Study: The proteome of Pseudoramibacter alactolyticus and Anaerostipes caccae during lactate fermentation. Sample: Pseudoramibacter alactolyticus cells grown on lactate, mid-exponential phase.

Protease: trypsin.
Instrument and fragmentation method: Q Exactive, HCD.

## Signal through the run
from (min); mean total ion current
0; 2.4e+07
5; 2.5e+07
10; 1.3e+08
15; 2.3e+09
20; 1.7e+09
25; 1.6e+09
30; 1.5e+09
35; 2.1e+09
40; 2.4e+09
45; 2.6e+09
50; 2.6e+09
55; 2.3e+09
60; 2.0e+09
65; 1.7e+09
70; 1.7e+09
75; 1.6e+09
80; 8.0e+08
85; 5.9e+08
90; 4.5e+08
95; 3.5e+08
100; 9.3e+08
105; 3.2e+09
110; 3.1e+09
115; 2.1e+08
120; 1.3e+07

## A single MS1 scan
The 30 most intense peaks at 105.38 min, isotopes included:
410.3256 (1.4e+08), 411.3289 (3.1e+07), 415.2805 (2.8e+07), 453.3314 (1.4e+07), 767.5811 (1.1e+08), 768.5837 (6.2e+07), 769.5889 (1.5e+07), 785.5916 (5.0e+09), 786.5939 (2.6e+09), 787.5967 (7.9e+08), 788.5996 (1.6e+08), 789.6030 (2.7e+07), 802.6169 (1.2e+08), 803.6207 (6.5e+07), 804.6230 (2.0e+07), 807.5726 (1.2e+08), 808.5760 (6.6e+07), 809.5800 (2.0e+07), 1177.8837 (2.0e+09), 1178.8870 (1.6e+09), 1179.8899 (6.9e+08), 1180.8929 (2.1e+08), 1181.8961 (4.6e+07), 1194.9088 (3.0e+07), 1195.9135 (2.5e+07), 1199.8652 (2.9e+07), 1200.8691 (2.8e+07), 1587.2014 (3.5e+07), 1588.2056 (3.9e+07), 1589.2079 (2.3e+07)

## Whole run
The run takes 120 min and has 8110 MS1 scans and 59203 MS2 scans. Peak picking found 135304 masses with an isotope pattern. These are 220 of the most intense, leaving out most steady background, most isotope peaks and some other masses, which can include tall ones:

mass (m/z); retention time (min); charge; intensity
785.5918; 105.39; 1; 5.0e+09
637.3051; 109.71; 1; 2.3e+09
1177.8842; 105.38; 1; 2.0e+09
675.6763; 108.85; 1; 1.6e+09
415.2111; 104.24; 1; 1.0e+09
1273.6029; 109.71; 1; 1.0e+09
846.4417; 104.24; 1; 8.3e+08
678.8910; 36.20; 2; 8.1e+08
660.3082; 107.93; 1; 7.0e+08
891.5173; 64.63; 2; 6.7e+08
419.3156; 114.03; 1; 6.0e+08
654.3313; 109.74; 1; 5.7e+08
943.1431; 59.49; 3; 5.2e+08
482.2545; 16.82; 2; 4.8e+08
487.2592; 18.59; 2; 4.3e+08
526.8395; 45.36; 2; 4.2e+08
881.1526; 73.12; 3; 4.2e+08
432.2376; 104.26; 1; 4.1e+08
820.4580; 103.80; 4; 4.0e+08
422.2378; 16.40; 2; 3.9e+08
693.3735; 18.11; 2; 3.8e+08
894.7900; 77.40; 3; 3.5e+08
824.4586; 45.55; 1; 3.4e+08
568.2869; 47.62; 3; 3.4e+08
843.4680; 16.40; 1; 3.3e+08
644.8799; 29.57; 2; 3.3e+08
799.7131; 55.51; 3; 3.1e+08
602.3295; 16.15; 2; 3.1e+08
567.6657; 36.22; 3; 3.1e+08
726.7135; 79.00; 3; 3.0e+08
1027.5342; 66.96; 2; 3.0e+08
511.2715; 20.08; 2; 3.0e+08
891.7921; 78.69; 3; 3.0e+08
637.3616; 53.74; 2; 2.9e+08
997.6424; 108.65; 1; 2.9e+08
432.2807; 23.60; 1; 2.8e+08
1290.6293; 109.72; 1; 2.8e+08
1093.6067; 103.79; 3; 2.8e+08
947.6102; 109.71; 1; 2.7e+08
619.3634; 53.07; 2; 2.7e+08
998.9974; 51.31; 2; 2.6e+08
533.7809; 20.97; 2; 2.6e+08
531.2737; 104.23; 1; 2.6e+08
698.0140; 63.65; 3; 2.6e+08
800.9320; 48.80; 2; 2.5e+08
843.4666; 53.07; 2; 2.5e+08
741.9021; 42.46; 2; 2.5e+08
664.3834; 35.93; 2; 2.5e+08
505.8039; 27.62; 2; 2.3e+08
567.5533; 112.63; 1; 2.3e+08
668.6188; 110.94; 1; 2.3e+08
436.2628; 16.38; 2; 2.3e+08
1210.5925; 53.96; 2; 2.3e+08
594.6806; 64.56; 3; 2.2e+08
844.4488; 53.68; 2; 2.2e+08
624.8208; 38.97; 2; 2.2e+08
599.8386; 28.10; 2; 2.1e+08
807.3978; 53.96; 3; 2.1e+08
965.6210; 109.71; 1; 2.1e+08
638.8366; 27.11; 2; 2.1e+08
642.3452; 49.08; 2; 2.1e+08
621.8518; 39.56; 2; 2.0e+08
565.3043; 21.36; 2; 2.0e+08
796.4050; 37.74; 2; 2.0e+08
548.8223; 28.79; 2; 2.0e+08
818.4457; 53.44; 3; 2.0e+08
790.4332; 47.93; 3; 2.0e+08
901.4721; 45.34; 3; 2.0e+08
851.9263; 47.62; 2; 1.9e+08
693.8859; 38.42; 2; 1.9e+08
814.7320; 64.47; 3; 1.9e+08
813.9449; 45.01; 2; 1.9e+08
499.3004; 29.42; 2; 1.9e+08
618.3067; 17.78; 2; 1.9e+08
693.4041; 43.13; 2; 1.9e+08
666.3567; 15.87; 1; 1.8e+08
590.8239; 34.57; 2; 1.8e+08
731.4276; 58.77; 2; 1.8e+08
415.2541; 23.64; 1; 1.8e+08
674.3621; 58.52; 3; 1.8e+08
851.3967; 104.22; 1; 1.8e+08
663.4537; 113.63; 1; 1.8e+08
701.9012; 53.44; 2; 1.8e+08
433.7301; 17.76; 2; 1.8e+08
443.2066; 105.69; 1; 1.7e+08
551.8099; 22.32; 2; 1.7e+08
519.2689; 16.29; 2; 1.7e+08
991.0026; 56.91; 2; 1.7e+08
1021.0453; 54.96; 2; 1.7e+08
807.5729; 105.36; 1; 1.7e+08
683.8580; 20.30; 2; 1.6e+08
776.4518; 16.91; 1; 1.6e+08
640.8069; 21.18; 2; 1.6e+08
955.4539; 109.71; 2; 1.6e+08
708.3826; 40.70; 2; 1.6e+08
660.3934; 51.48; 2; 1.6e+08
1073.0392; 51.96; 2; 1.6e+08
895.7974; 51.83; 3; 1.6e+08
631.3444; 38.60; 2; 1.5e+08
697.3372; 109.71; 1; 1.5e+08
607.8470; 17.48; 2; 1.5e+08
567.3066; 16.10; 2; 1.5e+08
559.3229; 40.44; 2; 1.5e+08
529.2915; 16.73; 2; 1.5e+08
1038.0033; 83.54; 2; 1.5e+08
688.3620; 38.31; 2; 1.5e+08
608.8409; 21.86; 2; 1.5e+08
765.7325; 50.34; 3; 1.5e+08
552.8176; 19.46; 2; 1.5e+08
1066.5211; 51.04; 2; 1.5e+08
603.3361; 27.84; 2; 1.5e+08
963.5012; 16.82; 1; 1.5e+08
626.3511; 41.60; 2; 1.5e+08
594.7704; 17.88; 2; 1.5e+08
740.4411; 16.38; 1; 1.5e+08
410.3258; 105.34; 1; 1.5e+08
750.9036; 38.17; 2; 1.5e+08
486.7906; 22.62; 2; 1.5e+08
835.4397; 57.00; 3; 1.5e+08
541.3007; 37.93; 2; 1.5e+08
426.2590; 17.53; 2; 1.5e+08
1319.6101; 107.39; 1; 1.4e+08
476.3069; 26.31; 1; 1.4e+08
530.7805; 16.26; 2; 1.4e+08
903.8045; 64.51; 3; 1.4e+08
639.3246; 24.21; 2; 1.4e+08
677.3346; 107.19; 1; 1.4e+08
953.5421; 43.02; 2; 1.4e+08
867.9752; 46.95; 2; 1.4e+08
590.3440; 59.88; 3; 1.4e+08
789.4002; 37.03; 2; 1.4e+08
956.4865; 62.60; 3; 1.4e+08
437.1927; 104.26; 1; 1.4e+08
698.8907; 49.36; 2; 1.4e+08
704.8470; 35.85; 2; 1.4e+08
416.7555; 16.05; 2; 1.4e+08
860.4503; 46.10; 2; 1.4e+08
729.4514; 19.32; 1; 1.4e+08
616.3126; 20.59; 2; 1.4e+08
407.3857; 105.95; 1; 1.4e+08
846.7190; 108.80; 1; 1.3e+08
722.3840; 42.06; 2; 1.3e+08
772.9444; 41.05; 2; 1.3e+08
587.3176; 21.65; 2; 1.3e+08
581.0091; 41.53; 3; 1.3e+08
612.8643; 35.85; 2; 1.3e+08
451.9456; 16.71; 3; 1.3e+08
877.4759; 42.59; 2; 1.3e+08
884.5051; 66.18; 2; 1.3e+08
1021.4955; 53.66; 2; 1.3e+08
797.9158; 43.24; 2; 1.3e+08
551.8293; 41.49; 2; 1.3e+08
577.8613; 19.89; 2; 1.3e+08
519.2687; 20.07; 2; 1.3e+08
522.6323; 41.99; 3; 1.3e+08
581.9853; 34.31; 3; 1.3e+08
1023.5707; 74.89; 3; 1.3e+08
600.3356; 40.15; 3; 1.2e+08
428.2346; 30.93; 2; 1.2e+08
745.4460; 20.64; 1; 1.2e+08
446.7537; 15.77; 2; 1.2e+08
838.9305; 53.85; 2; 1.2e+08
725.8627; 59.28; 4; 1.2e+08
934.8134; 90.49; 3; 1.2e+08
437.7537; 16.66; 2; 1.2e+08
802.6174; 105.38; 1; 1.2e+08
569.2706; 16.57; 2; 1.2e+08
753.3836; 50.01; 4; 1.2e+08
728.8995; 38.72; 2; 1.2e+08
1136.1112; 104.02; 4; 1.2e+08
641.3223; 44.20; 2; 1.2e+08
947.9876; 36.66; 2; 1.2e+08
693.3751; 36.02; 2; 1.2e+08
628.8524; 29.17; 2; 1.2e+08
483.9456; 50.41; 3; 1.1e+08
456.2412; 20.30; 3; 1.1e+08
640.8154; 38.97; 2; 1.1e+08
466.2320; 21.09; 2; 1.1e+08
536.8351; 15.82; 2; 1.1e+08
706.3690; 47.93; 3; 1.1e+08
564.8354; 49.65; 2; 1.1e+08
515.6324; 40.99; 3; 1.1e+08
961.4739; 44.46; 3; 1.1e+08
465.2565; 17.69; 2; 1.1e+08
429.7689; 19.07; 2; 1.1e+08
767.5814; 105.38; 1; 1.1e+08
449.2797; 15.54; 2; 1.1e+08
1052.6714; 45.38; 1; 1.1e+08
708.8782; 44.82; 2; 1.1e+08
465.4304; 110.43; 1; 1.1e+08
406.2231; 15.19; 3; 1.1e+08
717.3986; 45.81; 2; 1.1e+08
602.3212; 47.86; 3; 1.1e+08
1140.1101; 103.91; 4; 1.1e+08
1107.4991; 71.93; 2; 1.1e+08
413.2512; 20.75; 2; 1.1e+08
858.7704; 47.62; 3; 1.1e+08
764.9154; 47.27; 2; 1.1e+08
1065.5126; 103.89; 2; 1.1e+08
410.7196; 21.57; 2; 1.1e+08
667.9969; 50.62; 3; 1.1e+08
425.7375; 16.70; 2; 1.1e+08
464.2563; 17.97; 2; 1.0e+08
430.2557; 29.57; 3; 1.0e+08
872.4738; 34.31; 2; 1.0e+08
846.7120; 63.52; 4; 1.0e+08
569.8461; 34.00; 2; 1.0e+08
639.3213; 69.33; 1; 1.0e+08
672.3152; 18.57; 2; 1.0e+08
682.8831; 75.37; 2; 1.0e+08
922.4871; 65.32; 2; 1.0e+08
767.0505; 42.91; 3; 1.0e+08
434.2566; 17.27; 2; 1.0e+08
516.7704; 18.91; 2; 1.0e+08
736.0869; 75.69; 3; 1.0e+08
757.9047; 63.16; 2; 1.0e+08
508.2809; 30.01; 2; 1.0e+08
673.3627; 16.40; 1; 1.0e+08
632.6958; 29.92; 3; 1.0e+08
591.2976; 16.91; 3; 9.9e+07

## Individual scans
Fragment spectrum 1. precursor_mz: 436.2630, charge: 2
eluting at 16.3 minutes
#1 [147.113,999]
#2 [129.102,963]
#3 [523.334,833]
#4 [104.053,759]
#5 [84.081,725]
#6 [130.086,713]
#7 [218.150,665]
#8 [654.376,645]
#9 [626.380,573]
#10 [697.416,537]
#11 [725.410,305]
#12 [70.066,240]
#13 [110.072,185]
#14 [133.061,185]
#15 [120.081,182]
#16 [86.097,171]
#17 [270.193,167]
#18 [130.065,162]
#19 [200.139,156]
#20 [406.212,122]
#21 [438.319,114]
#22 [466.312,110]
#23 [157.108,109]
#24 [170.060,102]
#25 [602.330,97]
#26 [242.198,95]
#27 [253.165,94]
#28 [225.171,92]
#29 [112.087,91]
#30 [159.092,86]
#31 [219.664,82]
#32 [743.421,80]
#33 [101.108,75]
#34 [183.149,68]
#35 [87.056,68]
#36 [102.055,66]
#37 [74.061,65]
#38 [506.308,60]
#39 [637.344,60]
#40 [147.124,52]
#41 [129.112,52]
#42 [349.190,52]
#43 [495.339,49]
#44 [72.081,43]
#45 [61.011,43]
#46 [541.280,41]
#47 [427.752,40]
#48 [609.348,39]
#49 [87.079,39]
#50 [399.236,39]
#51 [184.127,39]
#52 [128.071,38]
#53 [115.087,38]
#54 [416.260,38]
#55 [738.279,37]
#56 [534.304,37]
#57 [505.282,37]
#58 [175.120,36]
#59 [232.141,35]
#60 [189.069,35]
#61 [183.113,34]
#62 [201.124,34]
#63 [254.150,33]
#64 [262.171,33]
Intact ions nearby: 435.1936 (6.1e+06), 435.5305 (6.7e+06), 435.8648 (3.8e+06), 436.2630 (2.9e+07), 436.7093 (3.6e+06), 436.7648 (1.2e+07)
Candidate sequences:
* RIPVGMAK - near certain
From: short-chain-enoyl-CoA hydratase (crt, E6MHW1)
Peak annotations: P immonium = 70.066, V immonium = 72.081, K-NH3 immonium = 84.081, L/I immonium = 86.097, K immonium = 101.108, M immonium = 104.053, R-NH3 immonium = 112.087, y1-H2O = 129.102, a1 = 129.112, y1-NH3 = 130.086, y1 = 147.113, internal-GM = 189.069, y2-H2O = 200.139, y2-NH3 = 201.124, y2 = 218.150, a2 = 242.198, b2-NH3 = 253.165, internal-PVG = 254.150, b5 2+ = 262.171, b2 = 270.193, y3 = 349.190, y4 = 406.212, parent-NH3 2+ = 427.752, a4 = 438.319, b4 = 466.312, a5 = 495.339, y5 = 505.282, b5-NH3 = 506.308, b5 = 523.334, y6 = 602.330, a6 = 626.380, b6-NH3 = 637.344, b6 = 654.376, a7 = 697.416, b7 = 725.410

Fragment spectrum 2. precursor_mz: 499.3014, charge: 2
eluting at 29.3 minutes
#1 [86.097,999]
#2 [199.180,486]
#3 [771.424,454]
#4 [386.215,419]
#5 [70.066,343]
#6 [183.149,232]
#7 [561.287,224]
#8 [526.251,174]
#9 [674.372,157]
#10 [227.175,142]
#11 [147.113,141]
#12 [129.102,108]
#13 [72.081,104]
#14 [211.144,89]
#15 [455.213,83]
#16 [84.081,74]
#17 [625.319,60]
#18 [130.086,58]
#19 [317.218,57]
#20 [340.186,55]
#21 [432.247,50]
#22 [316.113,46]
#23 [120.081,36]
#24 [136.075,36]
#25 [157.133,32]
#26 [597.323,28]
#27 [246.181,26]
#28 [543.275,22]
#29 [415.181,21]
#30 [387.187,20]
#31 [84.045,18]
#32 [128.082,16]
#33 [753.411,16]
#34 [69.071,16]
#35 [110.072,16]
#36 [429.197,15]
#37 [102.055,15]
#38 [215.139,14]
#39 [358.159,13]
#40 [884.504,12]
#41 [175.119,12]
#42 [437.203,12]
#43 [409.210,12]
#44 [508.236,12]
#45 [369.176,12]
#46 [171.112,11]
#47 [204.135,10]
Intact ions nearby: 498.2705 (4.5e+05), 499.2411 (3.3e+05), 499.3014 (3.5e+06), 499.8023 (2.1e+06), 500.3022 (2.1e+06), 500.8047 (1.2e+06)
Candidate sequences:
* ILPIEDAVK - near certain
From: Pyruvate:ferredoxin oxidoreductase (nifJ, E6MEU9)
Peak annotations: P immonium = 70.066, V immonium = 72.081, E-H2O immonium = 84.045, K-NH3 immonium = 84.081, L/I immonium = 86.097, E immonium = 102.055, y1-H2O = 129.102, y1-NH3 = 130.086, y1 = 147.113, internal-AV = 171.112, internal-LP-CO = 183.149, a2 = 199.180, internal-LP = 211.144, b2 = 227.175, y2 = 246.181, internal-EDA = 316.113, y3 = 317.218, internal-PIE = 340.186, internal-IED = 358.159, y7 2+ = 386.215, internal-EDAV = 415.181, internal-IEDA = 429.197, y4 = 432.247, internal-PIED = 455.213, internal-PIEDA = 526.251, y5-H2O = 543.275, y5 = 561.287, internal-PIEDAV = 625.319, y6 = 674.372, y7-H2O = 753.411, y7 = 771.424, y8 = 884.504

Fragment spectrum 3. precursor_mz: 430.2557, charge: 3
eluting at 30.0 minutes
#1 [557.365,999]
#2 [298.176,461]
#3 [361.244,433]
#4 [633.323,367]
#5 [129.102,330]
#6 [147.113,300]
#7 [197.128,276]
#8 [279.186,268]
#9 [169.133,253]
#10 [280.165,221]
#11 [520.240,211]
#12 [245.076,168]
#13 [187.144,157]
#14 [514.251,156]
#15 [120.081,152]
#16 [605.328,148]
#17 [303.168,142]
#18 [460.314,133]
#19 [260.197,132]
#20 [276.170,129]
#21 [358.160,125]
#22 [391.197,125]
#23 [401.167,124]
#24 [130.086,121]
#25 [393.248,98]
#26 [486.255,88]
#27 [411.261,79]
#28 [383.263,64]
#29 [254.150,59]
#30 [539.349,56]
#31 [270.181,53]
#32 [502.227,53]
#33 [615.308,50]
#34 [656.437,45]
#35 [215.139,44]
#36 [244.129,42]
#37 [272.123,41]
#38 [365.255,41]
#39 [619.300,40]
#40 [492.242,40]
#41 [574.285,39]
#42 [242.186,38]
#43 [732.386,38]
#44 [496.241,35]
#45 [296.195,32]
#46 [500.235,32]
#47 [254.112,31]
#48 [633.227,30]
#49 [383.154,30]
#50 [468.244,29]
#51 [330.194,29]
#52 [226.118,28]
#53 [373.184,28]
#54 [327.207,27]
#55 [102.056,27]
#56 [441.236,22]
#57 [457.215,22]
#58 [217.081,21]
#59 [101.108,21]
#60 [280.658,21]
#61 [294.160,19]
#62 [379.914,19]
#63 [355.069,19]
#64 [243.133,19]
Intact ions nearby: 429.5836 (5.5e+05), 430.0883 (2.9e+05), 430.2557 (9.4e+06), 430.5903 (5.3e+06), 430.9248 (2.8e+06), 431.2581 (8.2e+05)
Candidate sequences:
* FKDEIVPVTIK - near certain
From: Acetyl-CoA acetyltransferase (HMP0721_1667, E6MHW2)
Peak annotations: K immonium = 101.108, E immonium = 102.056, F immonium = 120.081, y1-H2O = 129.102, y1-NH3 = 130.086, y1 = 147.113, internal-VP-CO = 169.133, internal-TI-CO = 187.144, internal-VP = 197.128, internal-TI = 215.139, internal-DE-CO = 217.081, y2-H2O = 242.186, internal-EI = 243.133, internal-KD = 244.129, internal-DE = 245.076, y2 = 260.197, y5-H2O 2+ = 270.181, b2 = 276.170, y5 2+ = 279.186, internal-PVT-H2O = 280.165, internal-VPV = 296.195, internal-PVT = 298.176, internal-DEI = 358.160, y3 = 361.244, b3-H2O = 373.184, b3 = 391.197, internal-PVTI = 411.261, y4 = 460.314, internal-KDEI = 486.255, a4 = 492.242, b4-H2O = 502.227, b4 = 520.240, y5-H2O = 539.349, y5 = 557.365, a5 = 605.328, b5-H2O = 615.308, b5 = 633.323, y6 = 656.437, b6 = 732.386

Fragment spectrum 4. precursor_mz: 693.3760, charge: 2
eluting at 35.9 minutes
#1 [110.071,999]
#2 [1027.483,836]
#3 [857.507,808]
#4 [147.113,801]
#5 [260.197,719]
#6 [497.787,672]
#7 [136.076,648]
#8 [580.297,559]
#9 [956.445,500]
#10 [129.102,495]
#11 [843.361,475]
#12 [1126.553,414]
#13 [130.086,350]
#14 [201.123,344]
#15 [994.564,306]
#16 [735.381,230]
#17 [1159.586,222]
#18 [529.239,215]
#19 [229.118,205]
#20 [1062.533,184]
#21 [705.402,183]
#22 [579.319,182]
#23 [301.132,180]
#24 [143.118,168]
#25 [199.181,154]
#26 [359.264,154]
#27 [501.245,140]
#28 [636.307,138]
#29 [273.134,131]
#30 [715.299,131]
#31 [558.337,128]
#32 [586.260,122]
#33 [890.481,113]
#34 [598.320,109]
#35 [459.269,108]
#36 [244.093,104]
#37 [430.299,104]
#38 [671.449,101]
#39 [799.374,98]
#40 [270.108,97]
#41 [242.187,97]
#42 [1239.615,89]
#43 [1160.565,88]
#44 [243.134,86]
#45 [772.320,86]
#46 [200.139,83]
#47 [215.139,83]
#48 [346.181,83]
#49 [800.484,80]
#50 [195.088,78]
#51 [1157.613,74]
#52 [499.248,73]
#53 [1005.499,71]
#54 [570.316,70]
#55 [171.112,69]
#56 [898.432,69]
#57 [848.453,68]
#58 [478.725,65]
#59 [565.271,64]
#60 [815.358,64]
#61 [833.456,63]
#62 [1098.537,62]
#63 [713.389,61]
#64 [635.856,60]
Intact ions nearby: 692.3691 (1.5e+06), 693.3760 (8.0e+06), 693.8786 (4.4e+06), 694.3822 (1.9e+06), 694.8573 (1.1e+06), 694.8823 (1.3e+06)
Candidate sequences:
* DLYHGEGALAVLK - near certain
From: Alcohol dehydrogenase, iron-dependent (HMP0721_2053, E6MJ68)
Peak annotations: H immonium = 110.071, y1-H2O = 129.102, y1-NH3 = 130.086, Y immonium = 136.076, internal-AV-CO = 143.118, y1 = 147.113, internal-AV = 171.112, internal-HG = 195.088, a2 = 201.123, b2 = 229.118, y2-H2O = 242.187, internal-GEG = 244.093, y2 = 260.197, y3 = 359.264, y4 = 430.299, b9 2+ = 478.725, y10 2+ = 497.787, a4 = 501.245, b4 = 529.239, y11-H2O 2+ = 570.316, y11 2+ = 579.319, b5 = 586.260, y12 2+ = 635.856, y7 = 671.449, b6 = 715.299, b7 = 772.320, y8 = 800.484, b8 = 843.361, y9 = 857.507, b9 = 956.445, y10 = 994.564, b10 = 1027.483, b11 = 1126.553, y11 = 1157.613

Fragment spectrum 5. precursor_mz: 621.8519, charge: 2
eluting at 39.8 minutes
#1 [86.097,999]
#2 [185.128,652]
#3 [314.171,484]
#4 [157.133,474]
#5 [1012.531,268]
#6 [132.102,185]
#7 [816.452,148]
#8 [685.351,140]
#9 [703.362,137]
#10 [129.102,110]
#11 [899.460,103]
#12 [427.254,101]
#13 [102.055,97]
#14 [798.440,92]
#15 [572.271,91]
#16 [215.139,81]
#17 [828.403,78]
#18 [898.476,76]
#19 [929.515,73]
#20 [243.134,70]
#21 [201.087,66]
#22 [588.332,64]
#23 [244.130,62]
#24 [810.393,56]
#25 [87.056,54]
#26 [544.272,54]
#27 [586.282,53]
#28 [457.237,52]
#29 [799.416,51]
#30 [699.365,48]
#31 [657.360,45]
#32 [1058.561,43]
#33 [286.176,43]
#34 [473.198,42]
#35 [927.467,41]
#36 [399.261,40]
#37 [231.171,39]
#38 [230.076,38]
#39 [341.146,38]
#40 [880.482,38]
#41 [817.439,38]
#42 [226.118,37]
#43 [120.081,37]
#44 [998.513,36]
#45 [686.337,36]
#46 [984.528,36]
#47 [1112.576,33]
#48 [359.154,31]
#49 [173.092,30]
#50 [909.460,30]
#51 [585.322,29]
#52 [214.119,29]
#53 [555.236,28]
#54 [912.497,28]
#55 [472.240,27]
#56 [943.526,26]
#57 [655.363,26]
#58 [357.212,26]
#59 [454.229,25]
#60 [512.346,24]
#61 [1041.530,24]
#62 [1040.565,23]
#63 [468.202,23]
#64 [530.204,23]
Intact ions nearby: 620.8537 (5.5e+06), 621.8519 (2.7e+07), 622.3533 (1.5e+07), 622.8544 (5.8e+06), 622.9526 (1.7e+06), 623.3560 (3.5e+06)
Candidate sequences:
* LAELLDKDNVL - near certain
From: Electron transfer flavoprotein small subunit (etfB, E6MI06)
Peak annotations: L/I immonium = 86.097, N immonium = 87.056, E immonium = 102.055, y1 = 132.102, a2 = 157.133, internal-AE-CO = 173.092, b2 = 185.128, internal-AE = 201.087, internal-NV = 214.119, internal-EL-CO = 215.139, internal-DN = 230.076, y2 = 231.171, internal-EL = 243.134, internal-DK = 244.130, a3 = 286.176, b3 = 314.171, internal-LDK = 357.212, internal-DKD = 359.154, a4 = 399.261, b4 = 427.254, internal-KDNV = 457.237, internal-LDKD = 472.240, internal-DKDN = 473.198, y5 = 588.332, b6 = 655.363, y6-H2O = 685.351, y6-NH3 = 686.337, y6 = 703.362, y7-H2O = 798.440, y7-NH3 = 799.416, y7 = 816.452, b8-H2O = 880.482, b8 = 898.476, y8-NH3 = 912.497, y8 = 929.515, a9 = 984.528, b9 = 1012.531, y9-H2O = 1040.565, y9-NH3 = 1041.530, y9 = 1058.561, y10-NH3 = 1112.576

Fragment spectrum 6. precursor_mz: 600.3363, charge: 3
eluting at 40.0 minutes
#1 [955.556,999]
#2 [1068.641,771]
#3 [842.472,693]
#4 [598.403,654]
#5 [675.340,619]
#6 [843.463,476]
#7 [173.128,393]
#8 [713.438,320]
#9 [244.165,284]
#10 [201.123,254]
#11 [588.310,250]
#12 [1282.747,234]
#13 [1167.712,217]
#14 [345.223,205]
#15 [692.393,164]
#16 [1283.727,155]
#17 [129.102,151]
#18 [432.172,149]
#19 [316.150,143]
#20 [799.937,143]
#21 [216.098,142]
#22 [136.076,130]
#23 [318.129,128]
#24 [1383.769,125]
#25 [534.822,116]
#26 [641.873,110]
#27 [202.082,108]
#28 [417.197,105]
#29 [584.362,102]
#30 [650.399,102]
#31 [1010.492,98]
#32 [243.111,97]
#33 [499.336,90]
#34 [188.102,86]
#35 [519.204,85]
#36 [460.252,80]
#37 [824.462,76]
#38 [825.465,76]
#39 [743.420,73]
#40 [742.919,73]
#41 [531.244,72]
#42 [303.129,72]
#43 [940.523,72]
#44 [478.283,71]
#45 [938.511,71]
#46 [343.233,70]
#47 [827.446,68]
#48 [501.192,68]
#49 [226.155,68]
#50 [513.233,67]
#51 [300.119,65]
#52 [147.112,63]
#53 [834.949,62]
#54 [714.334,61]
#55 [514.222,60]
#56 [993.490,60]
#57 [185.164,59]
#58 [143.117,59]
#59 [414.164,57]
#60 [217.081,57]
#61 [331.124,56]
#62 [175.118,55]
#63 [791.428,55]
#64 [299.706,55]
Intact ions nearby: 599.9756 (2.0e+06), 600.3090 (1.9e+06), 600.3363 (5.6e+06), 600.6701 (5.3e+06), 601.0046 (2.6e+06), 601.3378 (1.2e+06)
Candidate sequences:
* LSNTTDVILEDVRVPK - near certain
From: Acyl-CoA dehydrogenase, C-terminal domain protein (HMP0721_1528, E6MHP3)
Peak annotations: y1-H2O = 129.102, y1 = 147.112, a2 = 173.128, internal-NT-CO = 188.102, b2 = 201.123, internal-SN = 202.082, internal-NT = 216.098, internal-TD = 217.081, y2-H2O = 226.155, y2 = 244.165, y5 2+ = 299.706, internal-TTD-H2O = 300.119, internal-SNT = 303.129, internal-TDV = 316.150, internal-TTD = 318.129, y3 = 343.233, internal-TTDV = 417.197, internal-NTTD = 432.172, y8 2+ = 478.283, y4 = 499.336, y9 2+ = 534.822, y10 2+ = 584.362, y5 = 598.403, y11 2+ = 641.873, y12 2+ = 692.393, y6 = 713.438, b7-NH3 = 714.334, y13 2+ = 742.919, y13 2+ M+1 = 743.420, y14-NH3 2+ = 791.428, y14 2+ = 799.937, y7-H2O = 824.462, y7-H2O M+1 = 825.465, y15-NH3 2+ = 834.949, y7 = 842.472, y15 2+ = 843.463, y8 = 955.556, y9 = 1068.641, y10 = 1167.712, y11 = 1282.747, y12 = 1383.769

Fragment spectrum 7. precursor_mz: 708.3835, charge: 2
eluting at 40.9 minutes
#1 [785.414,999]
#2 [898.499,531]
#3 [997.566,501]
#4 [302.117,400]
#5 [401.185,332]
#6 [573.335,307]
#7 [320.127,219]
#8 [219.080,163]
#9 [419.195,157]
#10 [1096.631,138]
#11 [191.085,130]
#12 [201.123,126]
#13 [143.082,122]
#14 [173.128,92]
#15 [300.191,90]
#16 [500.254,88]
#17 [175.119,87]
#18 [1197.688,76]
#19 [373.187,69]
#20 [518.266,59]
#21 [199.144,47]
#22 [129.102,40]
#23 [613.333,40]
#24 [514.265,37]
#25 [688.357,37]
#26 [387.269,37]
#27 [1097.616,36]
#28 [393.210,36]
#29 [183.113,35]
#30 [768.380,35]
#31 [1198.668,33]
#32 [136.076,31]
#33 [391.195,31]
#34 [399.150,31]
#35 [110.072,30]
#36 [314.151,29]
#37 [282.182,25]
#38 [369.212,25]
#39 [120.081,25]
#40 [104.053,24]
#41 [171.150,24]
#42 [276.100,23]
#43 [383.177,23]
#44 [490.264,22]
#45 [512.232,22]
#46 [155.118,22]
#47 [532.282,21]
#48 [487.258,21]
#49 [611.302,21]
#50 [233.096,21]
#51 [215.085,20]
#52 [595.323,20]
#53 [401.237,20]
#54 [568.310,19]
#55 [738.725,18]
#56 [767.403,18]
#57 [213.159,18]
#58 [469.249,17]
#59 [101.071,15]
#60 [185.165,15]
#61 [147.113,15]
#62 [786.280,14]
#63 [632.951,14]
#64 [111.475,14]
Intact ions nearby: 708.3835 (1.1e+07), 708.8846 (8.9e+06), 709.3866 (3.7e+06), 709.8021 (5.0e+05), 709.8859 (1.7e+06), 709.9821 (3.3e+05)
Candidate sequences:
* SMTVVLPDGEIVR - near certain
From: Putative glycolate oxidase, subunit GlcD (HMP0721_1530, E6MHP5)
Peak annotations: M immonium = 104.053, internal-VV-CO = 171.150, internal-TV-CO = 173.128, y1 = 175.119, internal-TV-H2O = 183.113, internal-VL-CO = 185.165, a2 = 191.085, internal-VV = 199.144, internal-TV = 201.123, internal-VL = 213.159, internal-MT-H2O = 215.085, b2 = 219.080, internal-MT = 233.096, internal-TVV-H2O = 282.182, internal-TVV = 300.191, b3-H2O = 302.117, b3 = 320.127, y3 = 387.269, y7 2+ = 393.210, internal-PDGE = 399.150, b4-H2O = 401.185, b4 = 419.195, b5-H2O = 500.254, internal-PDGEI = 512.232, b5 = 518.266, y5 = 573.335, internal-PDGEIV = 611.302, b6-H2O = 613.333, y6 = 688.357, y7-H2O = 767.403, y7-NH3 = 768.380, y7 = 785.414, y8 = 898.499, y9 = 997.566, y10 = 1096.631, y11 = 1197.688

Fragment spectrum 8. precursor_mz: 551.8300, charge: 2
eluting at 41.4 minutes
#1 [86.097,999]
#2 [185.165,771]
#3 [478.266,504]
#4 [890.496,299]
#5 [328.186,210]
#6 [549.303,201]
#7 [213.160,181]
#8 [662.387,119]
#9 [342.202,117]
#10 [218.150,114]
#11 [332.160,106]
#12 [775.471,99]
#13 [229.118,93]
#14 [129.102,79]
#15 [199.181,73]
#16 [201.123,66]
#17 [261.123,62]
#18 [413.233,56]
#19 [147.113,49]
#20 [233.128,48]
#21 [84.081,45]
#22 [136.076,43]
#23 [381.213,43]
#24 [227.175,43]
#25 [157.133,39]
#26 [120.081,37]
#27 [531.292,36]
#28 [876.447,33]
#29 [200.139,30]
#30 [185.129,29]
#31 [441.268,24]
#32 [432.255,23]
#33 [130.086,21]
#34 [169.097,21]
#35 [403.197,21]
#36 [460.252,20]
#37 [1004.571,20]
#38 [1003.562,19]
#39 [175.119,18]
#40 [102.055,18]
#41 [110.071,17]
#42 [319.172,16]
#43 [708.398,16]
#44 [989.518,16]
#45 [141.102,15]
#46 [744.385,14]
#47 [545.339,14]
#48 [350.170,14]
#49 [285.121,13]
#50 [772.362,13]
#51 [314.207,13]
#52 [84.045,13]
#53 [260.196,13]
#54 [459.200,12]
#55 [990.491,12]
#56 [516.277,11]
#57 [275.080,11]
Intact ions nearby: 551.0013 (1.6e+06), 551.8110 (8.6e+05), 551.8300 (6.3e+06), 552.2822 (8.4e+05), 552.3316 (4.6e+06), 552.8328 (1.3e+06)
Candidate sequences:
* VIDLLAPYAK - near certain
From: ATP synthase subunit beta (atpD, E6MDW3)
Peak annotations: K-NH3 immonium = 84.081, L/I immonium = 86.097, y1-H2O = 129.102, y1-NH3 = 130.086, Y immonium = 136.076, internal-AP-CO = 141.102, y1 = 147.113, internal-LA-CO = 157.133, internal-AP = 169.097, internal-LA = 185.129, a2 = 185.165, internal-LL-CO = 199.181, y2-H2O = 200.139, y2-NH3 = 201.123, b2 = 213.160, y2 = 218.150, internal-LL = 227.175, internal-ID = 229.118, internal-PY-CO = 233.128, internal-PY = 261.123, b3 = 328.186, internal-APY = 332.160, internal-IDL = 342.202, y3 = 381.213, internal-APYA = 403.197, b4 = 441.268, y4-H2O = 460.252, y4 = 478.266, y5 = 549.303, y6 = 662.387, y7 = 775.471, y8 = 890.496

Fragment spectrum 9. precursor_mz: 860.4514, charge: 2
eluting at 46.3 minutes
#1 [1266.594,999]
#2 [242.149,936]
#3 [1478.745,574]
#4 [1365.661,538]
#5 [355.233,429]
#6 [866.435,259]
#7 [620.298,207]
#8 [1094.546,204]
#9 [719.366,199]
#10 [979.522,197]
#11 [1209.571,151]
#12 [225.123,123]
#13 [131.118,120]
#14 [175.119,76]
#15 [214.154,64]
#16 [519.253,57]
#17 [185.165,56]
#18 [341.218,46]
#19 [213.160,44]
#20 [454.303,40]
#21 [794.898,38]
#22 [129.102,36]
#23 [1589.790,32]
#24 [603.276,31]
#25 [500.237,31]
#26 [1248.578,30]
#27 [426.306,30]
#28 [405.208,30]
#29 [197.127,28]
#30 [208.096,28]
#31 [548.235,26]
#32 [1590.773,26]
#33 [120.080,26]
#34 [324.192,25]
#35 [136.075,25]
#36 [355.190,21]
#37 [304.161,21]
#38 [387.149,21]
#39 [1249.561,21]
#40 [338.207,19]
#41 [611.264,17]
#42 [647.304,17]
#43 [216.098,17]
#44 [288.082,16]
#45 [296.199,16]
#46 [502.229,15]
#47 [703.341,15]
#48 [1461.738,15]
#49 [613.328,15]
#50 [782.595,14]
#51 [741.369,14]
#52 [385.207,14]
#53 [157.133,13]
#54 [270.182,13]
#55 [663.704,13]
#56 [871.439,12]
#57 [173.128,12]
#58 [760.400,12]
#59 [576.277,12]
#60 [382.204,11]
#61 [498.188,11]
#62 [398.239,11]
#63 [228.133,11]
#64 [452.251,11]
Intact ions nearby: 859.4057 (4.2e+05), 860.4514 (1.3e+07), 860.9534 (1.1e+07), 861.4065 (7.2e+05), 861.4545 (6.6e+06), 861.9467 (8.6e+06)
Candidate sequences:
* IQLVGDDLFVTNTER - near certain
From: Enolase (eno, B0MAG5, Anaerostipes caccae)
Peak annotations: F immonium = 120.080, y1 = 175.119, internal-LV-CO = 185.165, internal-LV = 213.160, a2 = 214.154, internal-TN = 216.098, b2-NH3 = 225.123, b2 = 242.149, internal-LVG = 270.182, internal-GDD = 288.082, y2 = 304.161, b3-NH3 = 338.207, internal-QLV = 341.218, b3 = 355.233, internal-LVGD = 385.207, internal-VGDD = 387.149, internal-QLVG = 398.239, y3 = 405.208, a4 = 426.306, b4 = 454.303, y4-NH3 = 502.229, y4 = 519.253, y5-NH3 = 603.276, y5 = 620.298, y6 = 719.366, y14-H2O 2+ = 794.898, y7 = 866.435, y8 = 979.522, y9 = 1094.546, y10 = 1209.571, y11-H2O = 1248.578, y11-NH3 = 1249.561, y11 = 1266.594, y12 = 1365.661, y13 = 1478.745, y14-NH3 = 1589.790

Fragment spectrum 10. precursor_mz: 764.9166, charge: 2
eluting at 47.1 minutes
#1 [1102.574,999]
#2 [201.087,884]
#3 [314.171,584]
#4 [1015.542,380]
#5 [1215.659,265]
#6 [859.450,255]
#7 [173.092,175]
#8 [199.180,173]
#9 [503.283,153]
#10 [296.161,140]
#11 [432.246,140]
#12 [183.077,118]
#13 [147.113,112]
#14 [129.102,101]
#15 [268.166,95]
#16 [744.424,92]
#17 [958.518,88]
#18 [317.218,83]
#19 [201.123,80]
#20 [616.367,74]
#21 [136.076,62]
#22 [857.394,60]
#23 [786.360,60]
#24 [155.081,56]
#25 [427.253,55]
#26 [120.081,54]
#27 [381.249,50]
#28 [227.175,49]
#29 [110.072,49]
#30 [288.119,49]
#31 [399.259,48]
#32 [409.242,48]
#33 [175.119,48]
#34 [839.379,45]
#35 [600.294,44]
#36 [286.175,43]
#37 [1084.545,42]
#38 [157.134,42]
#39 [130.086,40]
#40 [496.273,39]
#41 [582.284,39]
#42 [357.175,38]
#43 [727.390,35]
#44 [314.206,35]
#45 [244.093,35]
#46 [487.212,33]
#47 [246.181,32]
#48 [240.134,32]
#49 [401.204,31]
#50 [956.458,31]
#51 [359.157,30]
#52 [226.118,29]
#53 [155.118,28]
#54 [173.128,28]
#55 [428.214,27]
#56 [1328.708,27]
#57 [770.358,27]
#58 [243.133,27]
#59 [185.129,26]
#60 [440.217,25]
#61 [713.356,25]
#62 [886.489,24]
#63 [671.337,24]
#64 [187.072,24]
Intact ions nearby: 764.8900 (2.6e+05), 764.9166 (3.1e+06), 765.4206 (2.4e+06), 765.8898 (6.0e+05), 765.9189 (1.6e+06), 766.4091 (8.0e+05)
Candidate sequences:
* EALISGVDQLADAVK - near certain
From: Chaperonin GroEL (groL, E6MF26)
Peak annotations: y1-H2O = 129.102, y1-NH3 = 130.086, y1 = 147.113, internal-AL-CO = 157.134, a2 = 173.092, internal-IS-CO = 173.128, b2-H2O = 183.077, internal-AL = 185.129, internal-AD = 187.072, internal-LI-CO = 199.180, b2 = 201.087, internal-IS = 201.123, internal-LI = 227.175, internal-DQ = 244.093, y2 = 246.181, a3 = 286.175, b3-H2O = 296.161, b3 = 314.171, internal-LIS = 314.206, y3 = 317.218, internal-DQL = 357.175, internal-SGVD = 359.157, a4 = 399.259, b4-H2O = 409.242, b4 = 427.253, internal-DQLA = 428.214, y4 = 432.246, b5-H2O = 496.273, y5 = 503.283, y6 = 616.367, y7 = 744.424, y8 = 859.450, y9 = 958.518, y10 = 1015.542, y11 = 1102.574, y12 = 1215.659

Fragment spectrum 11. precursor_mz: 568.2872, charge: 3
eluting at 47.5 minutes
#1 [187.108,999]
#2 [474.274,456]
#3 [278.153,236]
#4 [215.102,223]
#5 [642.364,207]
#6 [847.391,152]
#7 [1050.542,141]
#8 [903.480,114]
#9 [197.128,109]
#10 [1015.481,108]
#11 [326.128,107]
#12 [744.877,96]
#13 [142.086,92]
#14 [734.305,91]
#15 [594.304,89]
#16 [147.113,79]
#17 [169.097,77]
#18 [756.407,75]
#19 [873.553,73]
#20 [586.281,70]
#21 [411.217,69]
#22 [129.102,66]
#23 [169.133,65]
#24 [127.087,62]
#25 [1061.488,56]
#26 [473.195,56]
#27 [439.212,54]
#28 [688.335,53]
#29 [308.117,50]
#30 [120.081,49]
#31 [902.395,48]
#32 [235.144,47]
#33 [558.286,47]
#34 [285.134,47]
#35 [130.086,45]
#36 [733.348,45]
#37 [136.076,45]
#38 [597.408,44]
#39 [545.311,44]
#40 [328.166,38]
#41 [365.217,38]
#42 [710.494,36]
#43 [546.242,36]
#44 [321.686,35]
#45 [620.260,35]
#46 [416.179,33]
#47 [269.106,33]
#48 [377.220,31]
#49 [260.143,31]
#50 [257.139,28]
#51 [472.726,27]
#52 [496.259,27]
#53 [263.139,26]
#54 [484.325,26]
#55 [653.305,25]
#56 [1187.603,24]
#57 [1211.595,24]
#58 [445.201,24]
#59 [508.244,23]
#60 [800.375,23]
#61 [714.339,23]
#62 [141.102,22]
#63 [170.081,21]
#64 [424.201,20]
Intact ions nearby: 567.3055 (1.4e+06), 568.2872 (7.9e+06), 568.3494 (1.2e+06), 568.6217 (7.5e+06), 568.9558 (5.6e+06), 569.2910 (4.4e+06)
Candidate sequences:
* DVIGMHFFNPAPVMK - near certain
From: 3-hydroxybutyryl-CoA dehydrogenase (HMP0721_1665, E6MHW0)
Peak annotations: F immonium = 120.081, y1-H2O = 129.102, y1-NH3 = 130.086, internal-PA-CO = 141.102, y1 = 147.113, internal-PA = 169.097, internal-PV-CO = 169.133, a2 = 187.108, internal-PV = 197.128, b2 = 215.102, internal-HF-CO = 257.139, y2-H2O = 260.143, internal-MH = 269.106, y2 = 278.153, internal-HF = 285.134, y6 2+ = 321.686, internal-GMH = 326.128, internal-PVM = 328.166, internal-PAPV = 365.217, y3 = 377.220, internal-IGMH = 439.212, internal-GMHF = 473.195, y4 = 474.274, internal-PAPVM = 496.259, y5 = 545.311, internal-HFFN = 546.242, y10 2+ = 594.304, y6 = 642.364, b6 = 653.305, y12 2+ = 688.335, y13 2+ = 744.877, y7 = 756.407, b7 = 800.375, y8 = 903.480, y9 = 1050.542, b9 = 1061.488, y10 = 1187.603

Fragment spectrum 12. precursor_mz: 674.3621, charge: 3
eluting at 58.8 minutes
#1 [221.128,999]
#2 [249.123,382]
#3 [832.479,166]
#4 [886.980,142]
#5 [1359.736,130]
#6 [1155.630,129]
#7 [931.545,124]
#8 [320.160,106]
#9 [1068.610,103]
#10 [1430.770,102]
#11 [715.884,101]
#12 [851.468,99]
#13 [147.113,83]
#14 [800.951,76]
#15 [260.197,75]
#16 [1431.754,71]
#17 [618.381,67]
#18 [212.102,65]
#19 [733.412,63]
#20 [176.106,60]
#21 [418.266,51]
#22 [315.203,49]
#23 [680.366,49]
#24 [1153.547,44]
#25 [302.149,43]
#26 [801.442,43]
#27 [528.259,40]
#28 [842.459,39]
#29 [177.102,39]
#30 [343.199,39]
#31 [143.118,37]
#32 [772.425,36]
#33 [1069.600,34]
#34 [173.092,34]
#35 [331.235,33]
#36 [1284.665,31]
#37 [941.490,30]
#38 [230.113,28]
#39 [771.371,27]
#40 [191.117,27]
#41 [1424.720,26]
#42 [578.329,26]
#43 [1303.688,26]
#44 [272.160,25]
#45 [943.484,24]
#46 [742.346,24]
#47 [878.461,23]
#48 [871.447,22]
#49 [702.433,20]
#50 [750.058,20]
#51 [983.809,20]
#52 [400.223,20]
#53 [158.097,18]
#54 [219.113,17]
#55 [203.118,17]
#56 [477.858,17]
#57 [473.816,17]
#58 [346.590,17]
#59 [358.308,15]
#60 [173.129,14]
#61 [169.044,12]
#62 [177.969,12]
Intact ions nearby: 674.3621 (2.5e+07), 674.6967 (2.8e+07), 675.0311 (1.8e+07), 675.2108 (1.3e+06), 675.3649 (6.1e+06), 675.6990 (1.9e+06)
Candidate sequences:
* TFATGIAGFSHVVDSLSAIK - near certain
From: Formate acetyltransferase (pflB, E6MHQ6)
Peak annotations: y1 = 147.113, internal-AT = 173.092, internal-FA-CO = 191.117, internal-ATG-H2O = 212.102, internal-FA = 219.113, a2 = 221.128, internal-ATG = 230.113, b2 = 249.123, y2 = 260.197, internal-TGI = 272.160, b3-H2O = 302.149, b3 = 320.160, y3 = 331.235, internal-ATGI = 343.199, y4 = 418.266, y11 2+ = 578.329, y6 = 618.381, y13 2+ = 680.366, y14 2+ = 715.884, y7 = 733.412, y15 2+ = 772.425, y8 = 832.479, y17-H2O 2+ = 842.459, y17 2+ = 851.468, y18-NH3 2+ = 878.461, y18 2+ = 886.980, y9 = 931.545, y10 = 1068.610, y11 = 1155.630, y13 = 1359.736, y14 = 1430.770

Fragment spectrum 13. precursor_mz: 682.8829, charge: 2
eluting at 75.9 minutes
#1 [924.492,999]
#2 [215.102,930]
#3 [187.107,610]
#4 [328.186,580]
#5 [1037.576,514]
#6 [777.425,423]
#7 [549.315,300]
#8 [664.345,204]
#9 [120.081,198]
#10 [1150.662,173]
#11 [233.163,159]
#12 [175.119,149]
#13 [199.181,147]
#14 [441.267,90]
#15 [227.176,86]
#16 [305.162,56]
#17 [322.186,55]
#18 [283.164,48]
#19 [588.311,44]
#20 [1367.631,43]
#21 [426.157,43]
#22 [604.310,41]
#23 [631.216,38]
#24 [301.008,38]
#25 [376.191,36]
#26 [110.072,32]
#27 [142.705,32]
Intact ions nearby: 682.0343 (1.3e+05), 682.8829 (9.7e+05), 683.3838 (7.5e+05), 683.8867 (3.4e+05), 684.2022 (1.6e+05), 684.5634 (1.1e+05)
Candidate sequences:
* DVLLFIDNIFR - near certain
From: ATP synthase subunit beta (atpD, B0MFM5, Anaerostipes caccae)
Peak annotations: F immonium = 120.081, y1 = 175.119, a2 = 187.107, internal-LL-CO = 199.181, b2 = 215.102, internal-LL = 227.176, y2-NH3 = 305.162, y2 = 322.186, b3 = 328.186, b4 = 441.267, y4 = 549.315, y5 = 664.345, y6 = 777.425, y7 = 924.492, y8 = 1037.576, y9 = 1150.662

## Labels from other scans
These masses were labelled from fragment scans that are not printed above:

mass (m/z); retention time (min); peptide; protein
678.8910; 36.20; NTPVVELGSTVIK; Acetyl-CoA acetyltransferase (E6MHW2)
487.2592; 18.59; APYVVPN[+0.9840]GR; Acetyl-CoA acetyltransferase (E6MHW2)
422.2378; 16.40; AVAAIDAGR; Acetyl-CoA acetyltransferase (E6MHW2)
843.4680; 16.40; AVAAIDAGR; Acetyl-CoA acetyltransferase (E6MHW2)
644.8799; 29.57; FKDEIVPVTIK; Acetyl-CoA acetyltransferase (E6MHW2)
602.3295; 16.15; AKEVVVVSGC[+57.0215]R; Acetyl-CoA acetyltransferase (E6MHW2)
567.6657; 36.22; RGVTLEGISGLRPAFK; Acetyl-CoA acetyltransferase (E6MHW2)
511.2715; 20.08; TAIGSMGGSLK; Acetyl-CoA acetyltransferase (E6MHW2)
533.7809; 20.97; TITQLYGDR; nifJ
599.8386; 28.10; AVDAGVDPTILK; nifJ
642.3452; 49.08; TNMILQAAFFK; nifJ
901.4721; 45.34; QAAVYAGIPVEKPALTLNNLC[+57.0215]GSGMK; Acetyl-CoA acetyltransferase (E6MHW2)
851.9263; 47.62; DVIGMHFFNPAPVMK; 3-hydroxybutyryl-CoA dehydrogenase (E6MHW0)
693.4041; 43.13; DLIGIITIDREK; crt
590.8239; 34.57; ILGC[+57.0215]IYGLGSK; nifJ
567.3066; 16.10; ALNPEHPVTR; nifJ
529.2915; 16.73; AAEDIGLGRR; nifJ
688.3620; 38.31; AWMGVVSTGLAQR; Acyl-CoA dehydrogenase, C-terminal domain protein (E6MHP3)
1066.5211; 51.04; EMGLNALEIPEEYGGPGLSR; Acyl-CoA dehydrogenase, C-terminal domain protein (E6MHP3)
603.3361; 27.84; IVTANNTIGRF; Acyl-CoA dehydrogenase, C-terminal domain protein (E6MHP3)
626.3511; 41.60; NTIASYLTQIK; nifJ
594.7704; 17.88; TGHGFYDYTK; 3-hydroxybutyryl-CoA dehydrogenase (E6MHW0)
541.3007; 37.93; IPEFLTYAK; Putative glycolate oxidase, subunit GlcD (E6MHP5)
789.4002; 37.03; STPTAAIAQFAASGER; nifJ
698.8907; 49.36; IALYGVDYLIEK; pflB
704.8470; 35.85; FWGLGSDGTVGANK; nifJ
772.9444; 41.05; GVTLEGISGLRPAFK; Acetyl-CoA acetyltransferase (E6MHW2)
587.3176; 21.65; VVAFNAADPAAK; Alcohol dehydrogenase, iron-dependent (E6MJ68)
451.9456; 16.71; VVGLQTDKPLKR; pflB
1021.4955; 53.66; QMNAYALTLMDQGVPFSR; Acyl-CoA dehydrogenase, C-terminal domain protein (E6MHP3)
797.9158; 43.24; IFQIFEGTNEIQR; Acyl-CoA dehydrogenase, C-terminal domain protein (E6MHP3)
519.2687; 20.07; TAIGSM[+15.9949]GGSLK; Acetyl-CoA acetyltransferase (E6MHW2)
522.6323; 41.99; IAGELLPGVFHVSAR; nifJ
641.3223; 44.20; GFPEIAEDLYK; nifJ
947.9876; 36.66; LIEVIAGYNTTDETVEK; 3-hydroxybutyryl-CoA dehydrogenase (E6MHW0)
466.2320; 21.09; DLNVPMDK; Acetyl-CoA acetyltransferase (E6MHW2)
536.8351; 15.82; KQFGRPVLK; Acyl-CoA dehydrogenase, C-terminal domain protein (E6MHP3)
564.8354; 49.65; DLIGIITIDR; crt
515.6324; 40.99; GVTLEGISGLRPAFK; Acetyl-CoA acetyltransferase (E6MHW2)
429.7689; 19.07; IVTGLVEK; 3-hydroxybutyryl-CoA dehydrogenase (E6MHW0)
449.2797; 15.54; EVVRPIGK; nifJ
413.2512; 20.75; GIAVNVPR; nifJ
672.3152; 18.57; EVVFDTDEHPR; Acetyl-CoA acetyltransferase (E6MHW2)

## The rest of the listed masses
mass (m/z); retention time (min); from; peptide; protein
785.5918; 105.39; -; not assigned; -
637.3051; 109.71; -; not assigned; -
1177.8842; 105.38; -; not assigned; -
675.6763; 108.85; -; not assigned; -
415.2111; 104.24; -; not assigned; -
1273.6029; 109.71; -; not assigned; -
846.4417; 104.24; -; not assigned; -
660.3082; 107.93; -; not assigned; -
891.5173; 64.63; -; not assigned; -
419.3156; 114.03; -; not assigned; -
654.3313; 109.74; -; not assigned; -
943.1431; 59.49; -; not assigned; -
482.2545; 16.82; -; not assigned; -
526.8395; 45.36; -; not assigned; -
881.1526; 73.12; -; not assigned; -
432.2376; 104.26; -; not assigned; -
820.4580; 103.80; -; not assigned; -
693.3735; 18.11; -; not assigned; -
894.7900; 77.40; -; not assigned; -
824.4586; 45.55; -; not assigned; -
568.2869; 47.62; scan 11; DVIGMHFFNPAPVMK; 3-hydroxybutyryl-CoA dehydrogenase (E6MHW0)
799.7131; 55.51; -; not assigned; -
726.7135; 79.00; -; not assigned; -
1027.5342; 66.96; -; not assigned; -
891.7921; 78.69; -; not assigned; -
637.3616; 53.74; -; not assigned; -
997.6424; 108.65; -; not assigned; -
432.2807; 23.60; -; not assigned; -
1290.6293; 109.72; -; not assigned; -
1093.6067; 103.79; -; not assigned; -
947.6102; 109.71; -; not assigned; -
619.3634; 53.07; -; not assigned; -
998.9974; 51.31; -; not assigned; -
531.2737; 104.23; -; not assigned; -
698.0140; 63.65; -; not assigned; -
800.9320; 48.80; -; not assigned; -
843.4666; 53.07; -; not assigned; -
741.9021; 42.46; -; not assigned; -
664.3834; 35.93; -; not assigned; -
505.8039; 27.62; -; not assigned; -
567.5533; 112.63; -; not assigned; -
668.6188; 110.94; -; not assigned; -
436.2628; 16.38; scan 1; RIPVGMAK; crt
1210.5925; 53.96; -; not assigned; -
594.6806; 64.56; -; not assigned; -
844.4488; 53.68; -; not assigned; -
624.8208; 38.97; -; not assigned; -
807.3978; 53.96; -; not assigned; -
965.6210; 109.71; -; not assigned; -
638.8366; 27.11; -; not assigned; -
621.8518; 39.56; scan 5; LAELLDKDNVL; etfB
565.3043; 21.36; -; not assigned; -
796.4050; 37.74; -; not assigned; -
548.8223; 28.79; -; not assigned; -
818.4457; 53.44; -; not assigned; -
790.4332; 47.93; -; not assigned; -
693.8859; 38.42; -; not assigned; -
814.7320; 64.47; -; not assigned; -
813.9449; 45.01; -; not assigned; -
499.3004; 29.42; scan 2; ILPIEDAVK; nifJ
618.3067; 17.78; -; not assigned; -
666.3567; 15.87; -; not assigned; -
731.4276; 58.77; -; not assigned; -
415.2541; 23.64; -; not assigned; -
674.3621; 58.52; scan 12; TFATGIAGFSHVVDSLSAIK; pflB
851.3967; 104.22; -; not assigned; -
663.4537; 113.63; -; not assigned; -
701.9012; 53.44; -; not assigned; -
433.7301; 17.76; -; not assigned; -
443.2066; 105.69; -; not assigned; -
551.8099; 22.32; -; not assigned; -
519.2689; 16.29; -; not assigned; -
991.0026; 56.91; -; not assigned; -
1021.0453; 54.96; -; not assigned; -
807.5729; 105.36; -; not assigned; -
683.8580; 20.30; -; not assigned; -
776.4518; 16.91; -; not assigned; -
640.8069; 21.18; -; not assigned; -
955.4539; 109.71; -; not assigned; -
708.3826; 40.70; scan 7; SMTVVLPDGEIVR; Putative glycolate oxidase, subunit GlcD (E6MHP5)
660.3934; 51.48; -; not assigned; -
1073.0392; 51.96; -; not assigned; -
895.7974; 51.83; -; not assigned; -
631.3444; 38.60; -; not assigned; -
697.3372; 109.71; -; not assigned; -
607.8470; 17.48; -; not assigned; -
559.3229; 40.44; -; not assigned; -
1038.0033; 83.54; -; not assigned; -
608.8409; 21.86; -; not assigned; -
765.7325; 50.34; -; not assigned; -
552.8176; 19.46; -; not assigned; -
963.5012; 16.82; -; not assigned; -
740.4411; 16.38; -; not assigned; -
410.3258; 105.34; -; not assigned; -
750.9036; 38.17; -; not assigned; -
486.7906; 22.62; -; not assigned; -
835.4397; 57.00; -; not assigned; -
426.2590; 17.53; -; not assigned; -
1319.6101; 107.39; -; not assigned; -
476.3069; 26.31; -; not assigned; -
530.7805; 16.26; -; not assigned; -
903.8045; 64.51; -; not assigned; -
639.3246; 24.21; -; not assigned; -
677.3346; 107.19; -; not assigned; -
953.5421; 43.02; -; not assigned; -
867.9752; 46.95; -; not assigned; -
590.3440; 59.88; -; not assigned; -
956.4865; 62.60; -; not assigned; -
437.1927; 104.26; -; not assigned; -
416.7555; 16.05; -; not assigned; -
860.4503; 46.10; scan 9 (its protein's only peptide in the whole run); IQLVGDDLFVTNTER; eno (rests on one peptide)
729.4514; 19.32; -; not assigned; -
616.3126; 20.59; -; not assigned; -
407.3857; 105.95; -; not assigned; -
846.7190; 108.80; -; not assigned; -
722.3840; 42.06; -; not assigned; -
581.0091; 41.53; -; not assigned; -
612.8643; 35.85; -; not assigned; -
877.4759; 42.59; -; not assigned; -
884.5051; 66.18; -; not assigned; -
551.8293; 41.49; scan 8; VIDLLAPYAK; atpD
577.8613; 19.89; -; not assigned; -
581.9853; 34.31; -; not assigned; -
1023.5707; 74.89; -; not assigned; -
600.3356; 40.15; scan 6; LSNTTDVILEDVRVPK; Acyl-CoA dehydrogenase, C-terminal domain protein (E6MHP3)
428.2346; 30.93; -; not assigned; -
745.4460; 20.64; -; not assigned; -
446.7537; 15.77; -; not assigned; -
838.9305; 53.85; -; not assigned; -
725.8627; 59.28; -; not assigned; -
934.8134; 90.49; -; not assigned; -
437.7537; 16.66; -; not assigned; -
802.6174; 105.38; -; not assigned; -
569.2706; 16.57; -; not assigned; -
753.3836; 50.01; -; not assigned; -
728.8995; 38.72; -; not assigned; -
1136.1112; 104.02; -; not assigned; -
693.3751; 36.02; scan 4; DLYHGEGALAVLK; Alcohol dehydrogenase, iron-dependent (E6MJ68)
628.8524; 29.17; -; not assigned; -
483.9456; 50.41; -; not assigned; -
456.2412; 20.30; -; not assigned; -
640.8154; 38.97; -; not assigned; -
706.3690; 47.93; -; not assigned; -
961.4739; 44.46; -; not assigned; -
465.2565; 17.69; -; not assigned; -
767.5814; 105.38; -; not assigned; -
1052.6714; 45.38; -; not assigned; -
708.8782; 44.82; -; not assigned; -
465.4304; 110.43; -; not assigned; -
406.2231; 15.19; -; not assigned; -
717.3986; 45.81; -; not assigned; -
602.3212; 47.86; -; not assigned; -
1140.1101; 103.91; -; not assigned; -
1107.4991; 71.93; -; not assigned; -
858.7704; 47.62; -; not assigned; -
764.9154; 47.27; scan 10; EALISGVDQLADAVK; groL
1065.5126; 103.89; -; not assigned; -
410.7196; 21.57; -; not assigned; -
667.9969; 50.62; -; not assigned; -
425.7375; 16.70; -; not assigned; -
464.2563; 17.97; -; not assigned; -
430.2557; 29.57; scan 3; FKDEIVPVTIK; Acetyl-CoA acetyltransferase (E6MHW2)
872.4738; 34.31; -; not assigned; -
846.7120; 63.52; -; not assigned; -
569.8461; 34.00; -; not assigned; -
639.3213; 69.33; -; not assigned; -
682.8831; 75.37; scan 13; DVLLFIDNIFR; atpD
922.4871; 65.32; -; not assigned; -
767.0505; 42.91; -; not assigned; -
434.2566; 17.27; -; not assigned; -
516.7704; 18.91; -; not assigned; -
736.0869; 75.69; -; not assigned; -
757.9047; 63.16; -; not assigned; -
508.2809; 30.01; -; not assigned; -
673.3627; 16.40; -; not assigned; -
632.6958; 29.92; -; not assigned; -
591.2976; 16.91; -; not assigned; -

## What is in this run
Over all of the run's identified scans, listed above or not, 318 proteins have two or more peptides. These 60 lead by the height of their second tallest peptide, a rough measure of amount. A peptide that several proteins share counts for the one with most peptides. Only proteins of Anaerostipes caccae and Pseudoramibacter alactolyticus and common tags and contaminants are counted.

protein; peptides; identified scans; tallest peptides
Acetyl-CoA acetyltransferase (HMP0721_1667, E6MHW2); 45; 176; 8.1e+08 4.3e+08 3.9e+08
Pyruvate:ferredoxin oxidoreductase (nifJ, E6MEU9); 81; 180; 2.6e+08 2.1e+08 2.1e+08
short-chain-enoyl-CoA hydratase (crt, E6MHW1); 17; 39; 2.3e+08 1.9e+08 1.1e+08
Putative glycolate oxidase, subunit GlcD (HMP0721_1530, E6MHP5); 22; 119; 1.6e+08 1.5e+08 9.4e+07
3-hydroxybutyryl-CoA dehydrogenase (HMP0721_1665, E6MHW0); 24; 95; 3.4e+08 1.5e+08 1.2e+08
Acyl-CoA dehydrogenase, C-terminal domain protein (HMP0721_1528, E6MHP3); 26; 86; 1.5e+08 1.5e+08 1.5e+08
Formate acetyltransferase (pflB, E6MHQ6); 30; 70; 1.8e+08 1.4e+08 1.3e+08
Alcohol dehydrogenase, iron-dependent (HMP0721_2053, E6MJ68); 13; 38; 1.3e+08 1.2e+08 8.4e+07
Electron transfer flavoprotein small subunit (etfB, E6MI06); 23; 59; 2.0e+08 9.3e+07 6.5e+07
ATP synthase subunit beta (atpD, B0MFM5, Anaerostipes caccae); 6; 17; 1.0e+08 7.7e+07 1.3e+07
Glyceraldehyde-3-phosphate dehydrogenase (gap, E6MEK7); 10; 15; 9.7e+07 6.8e+07 4.3e+07
phosphoenolpyruvate--glycerone phosphotransferase (dhaK, E6MJW8); 10; 16; 6.5e+07 6.2e+07 6.0e+07
Glycerol kinase (glpK, E6MJW5); 27; 69; 7.0e+07 5.2e+07 4.8e+07
DNA-binding protein HU (hup, E6MGM2); 7; 16; 6.2e+07 4.8e+07 3.3e+07
Chaperonin GroEL (groL, E6MF26); 27; 64; 1.1e+08 4.7e+07 4.5e+07
Phosphocarrier, HPr family (HMP0721_0030, E6MDE8); 6; 14; 6.3e+07 4.5e+07 1.4e+07
Rubrerythrin (HMP0721_1894, E6MIQ9); 9; 12; 5.7e+07 4.3e+07 4.0e+07
Co-chaperonin GroES (groS, E6MF27); 7; 10; 7.7e+07 4.1e+07 1.4e+07
LUD domain-containing protein (HMP0721_2472, E6MKD6); 8; 17; 5.7e+07 4.0e+07 1.1e+07
Pyridine nucleotide-disulfide oxidoreductase (HMP0721_2297, E6MJW2); 16; 23; 4.8e+07 3.9e+07 3.2e+07
Putative iron-sulfur cluster-binding protein (HMP0721_2473, E6MKD7); 31; 59; 5.6e+07 3.5e+07 3.4e+07
Uncharacterized protein (HMP0721_1535, E6MHQ0); 22; 33; 4.1e+07 3.5e+07 3.2e+07
Ethanolamine ammonia-lyase large subunit (eutB, E6MIA1); 14; 24; 3.4e+07 3.2e+07 1.6e+07
Electron transfer flavoprotein FAD-binding domain protein (etfA, E6MI07); 7; 25; 4.4e+07 3.0e+07 8.6e+06
Enolase (eno, E6MHG6); 12; 15; 3.5e+07 2.5e+07 1.8e+07
Phosphoglycerate kinase (pgk, E6MEK8); 14; 15; 3.0e+07 2.4e+07 1.2e+07
FAD dependent oxidoreductase (HMP0721_2298, E6MJW3); 15; 18; 3.5e+07 2.3e+07 1.6e+07
Elongation factor Tu (tuf, B0MHF0, Anaerostipes caccae); 3; 3; 1.2e+08 2.3e+07 3.1e+06
Oxidoreductase NAD-binding domain protein (HMP0721_1770, E6MID5); 12; 17; 2.5e+07 1.9e+07 1.4e+07
TIGR00266 family protein (HMP0721_0208, E6MDX5); 6; 14; 2.1e+07 1.9e+07 9.4e+06
Large ribosomal subunit protein uL5 (rplE, E6MHL4); 6; 8; 3.1e+07 1.9e+07 1.0e+07
4Fe-4S Mo/W bis-MGD-type domain-containing protein (HMP0721_2296, E6MJW1); 5; 6; 2.3e+07 1.9e+07 7.6e+06
PTS system, glucose-like IIB component (HMP0721_1364, E6MH79); 11; 12; 2.1e+07 1.8e+07 1.1e+07
Cell division protein FtsZ (ftsZ, E6MGC4); 9; 12; 2.7e+07 1.8e+07 1.2e+07
Triosephosphate isomerase (tpiA, E6MEK9); 11; 14; 1.9e+07 1.7e+07 1.4e+07
BMC domain protein (HMP0721_2479, E6MKE3); 8; 13; 2.0e+07 1.7e+07 1.5e+07
4Fe-4S binding domain protein (HMP0721_1831, E6MIJ6); 18; 27; 2.0e+07 1.6e+07 1.5e+07
Glycerol dehydrogenase (HMP0721_1095, E6MGG2); 10; 14; 1.9e+07 1.6e+07 1.3e+07
BMC domain protein (HMP0721_1629, E6MI96); 3; 5; 2.5e+07 1.6e+07 1.1e+06
Elongation factor G (fusA, E6MJ20); 19; 25; 1.7e+07 1.5e+07 1.3e+07
Ferritin (HMP0721_1703, E6MHZ8); 4; 4; 2.2e+07 1.5e+07 5.8e+06
Chaperone protein DnaK (dnaK, E6MK02); 13; 14; 1.5e+07 1.4e+07 1.3e+07
DAK1 domain protein (HMP0721_0976, E6MG43); 7; 10; 5.7e+07 1.4e+07 1.1e+07
Large ribosomal subunit protein uL6 (rplF, E6MHL1); 6; 8; 1.7e+07 1.4e+07 5.7e+06
Small ribosomal subunit protein uS13 (rpsM, E6MHK0); 4; 4; 1.9e+07 1.4e+07 9.7e+06
fructose-bisphosphate aldolase (HMP0721_2278, E6MJU3); 12; 17; 1.5e+07 1.3e+07 1.1e+07
Acetate kinase (ackA, E6MEM9); 12; 16; 1.6e+07 1.3e+07 1.2e+07
4-phosphoerythronate dehydrogenase (pdxB, E6MDT0); 6; 8; 1.7e+07 1.3e+07 9.0e+06
Small ribosomal subunit protein uS9 (rpsI, E6MHJ0); 3; 3; 1.7e+07 1.3e+07 1.4e+06
Large ribosomal subunit protein bL12 (rplL, E6MHS8); 5; 7; 2.7e+07 1.2e+07 7.0e+06
pyridoxal kinase (HMP0721_1748, E6MIB3); 5; 6; 1.6e+07 1.2e+07 7.1e+06
Elongation factor G (fusA, E6MHN5); 12; 15; 1.3e+07 1.1e+07 9.1e+06
Riboflavin biosynthesis protein RibBA (ribB, E6MEE4); 9; 10; 1.3e+07 1.1e+07 6.9e+06
Small ribosomal subunit protein uS2 (rpsB, E6MFE3); 9; 10; 1.3e+07 1.1e+07 8.5e+06
6,7-dimethyl-8-ribityllumazine synthase (ribH, E6MEE5); 2; 2; 1.2e+07 1.1e+07
Large ribosomal subunit protein uL2 (rplB, E6MHM3); 8; 10; 2.5e+07 1.0e+07 7.9e+06
Large ribosomal subunit protein uL10 (rplJ, E6MHS9); 5; 7; 1.4e+07 1.0e+07 7.1e+06
Small ribosomal subunit protein uS8 (rpsH, E6MHL2); 3; 4; 1.1e+07 1.0e+07 2.6e+06
Glutamate dehydrogenase (HMP0721_0785, E6MFM4); 14; 15; 1.0e+07 9.8e+06 8.6e+06
Probable nitronate monooxygenase (HMP0721_1893, E6MIQ8); 10; 11; 1.1e+07 9.8e+06 5.2e+06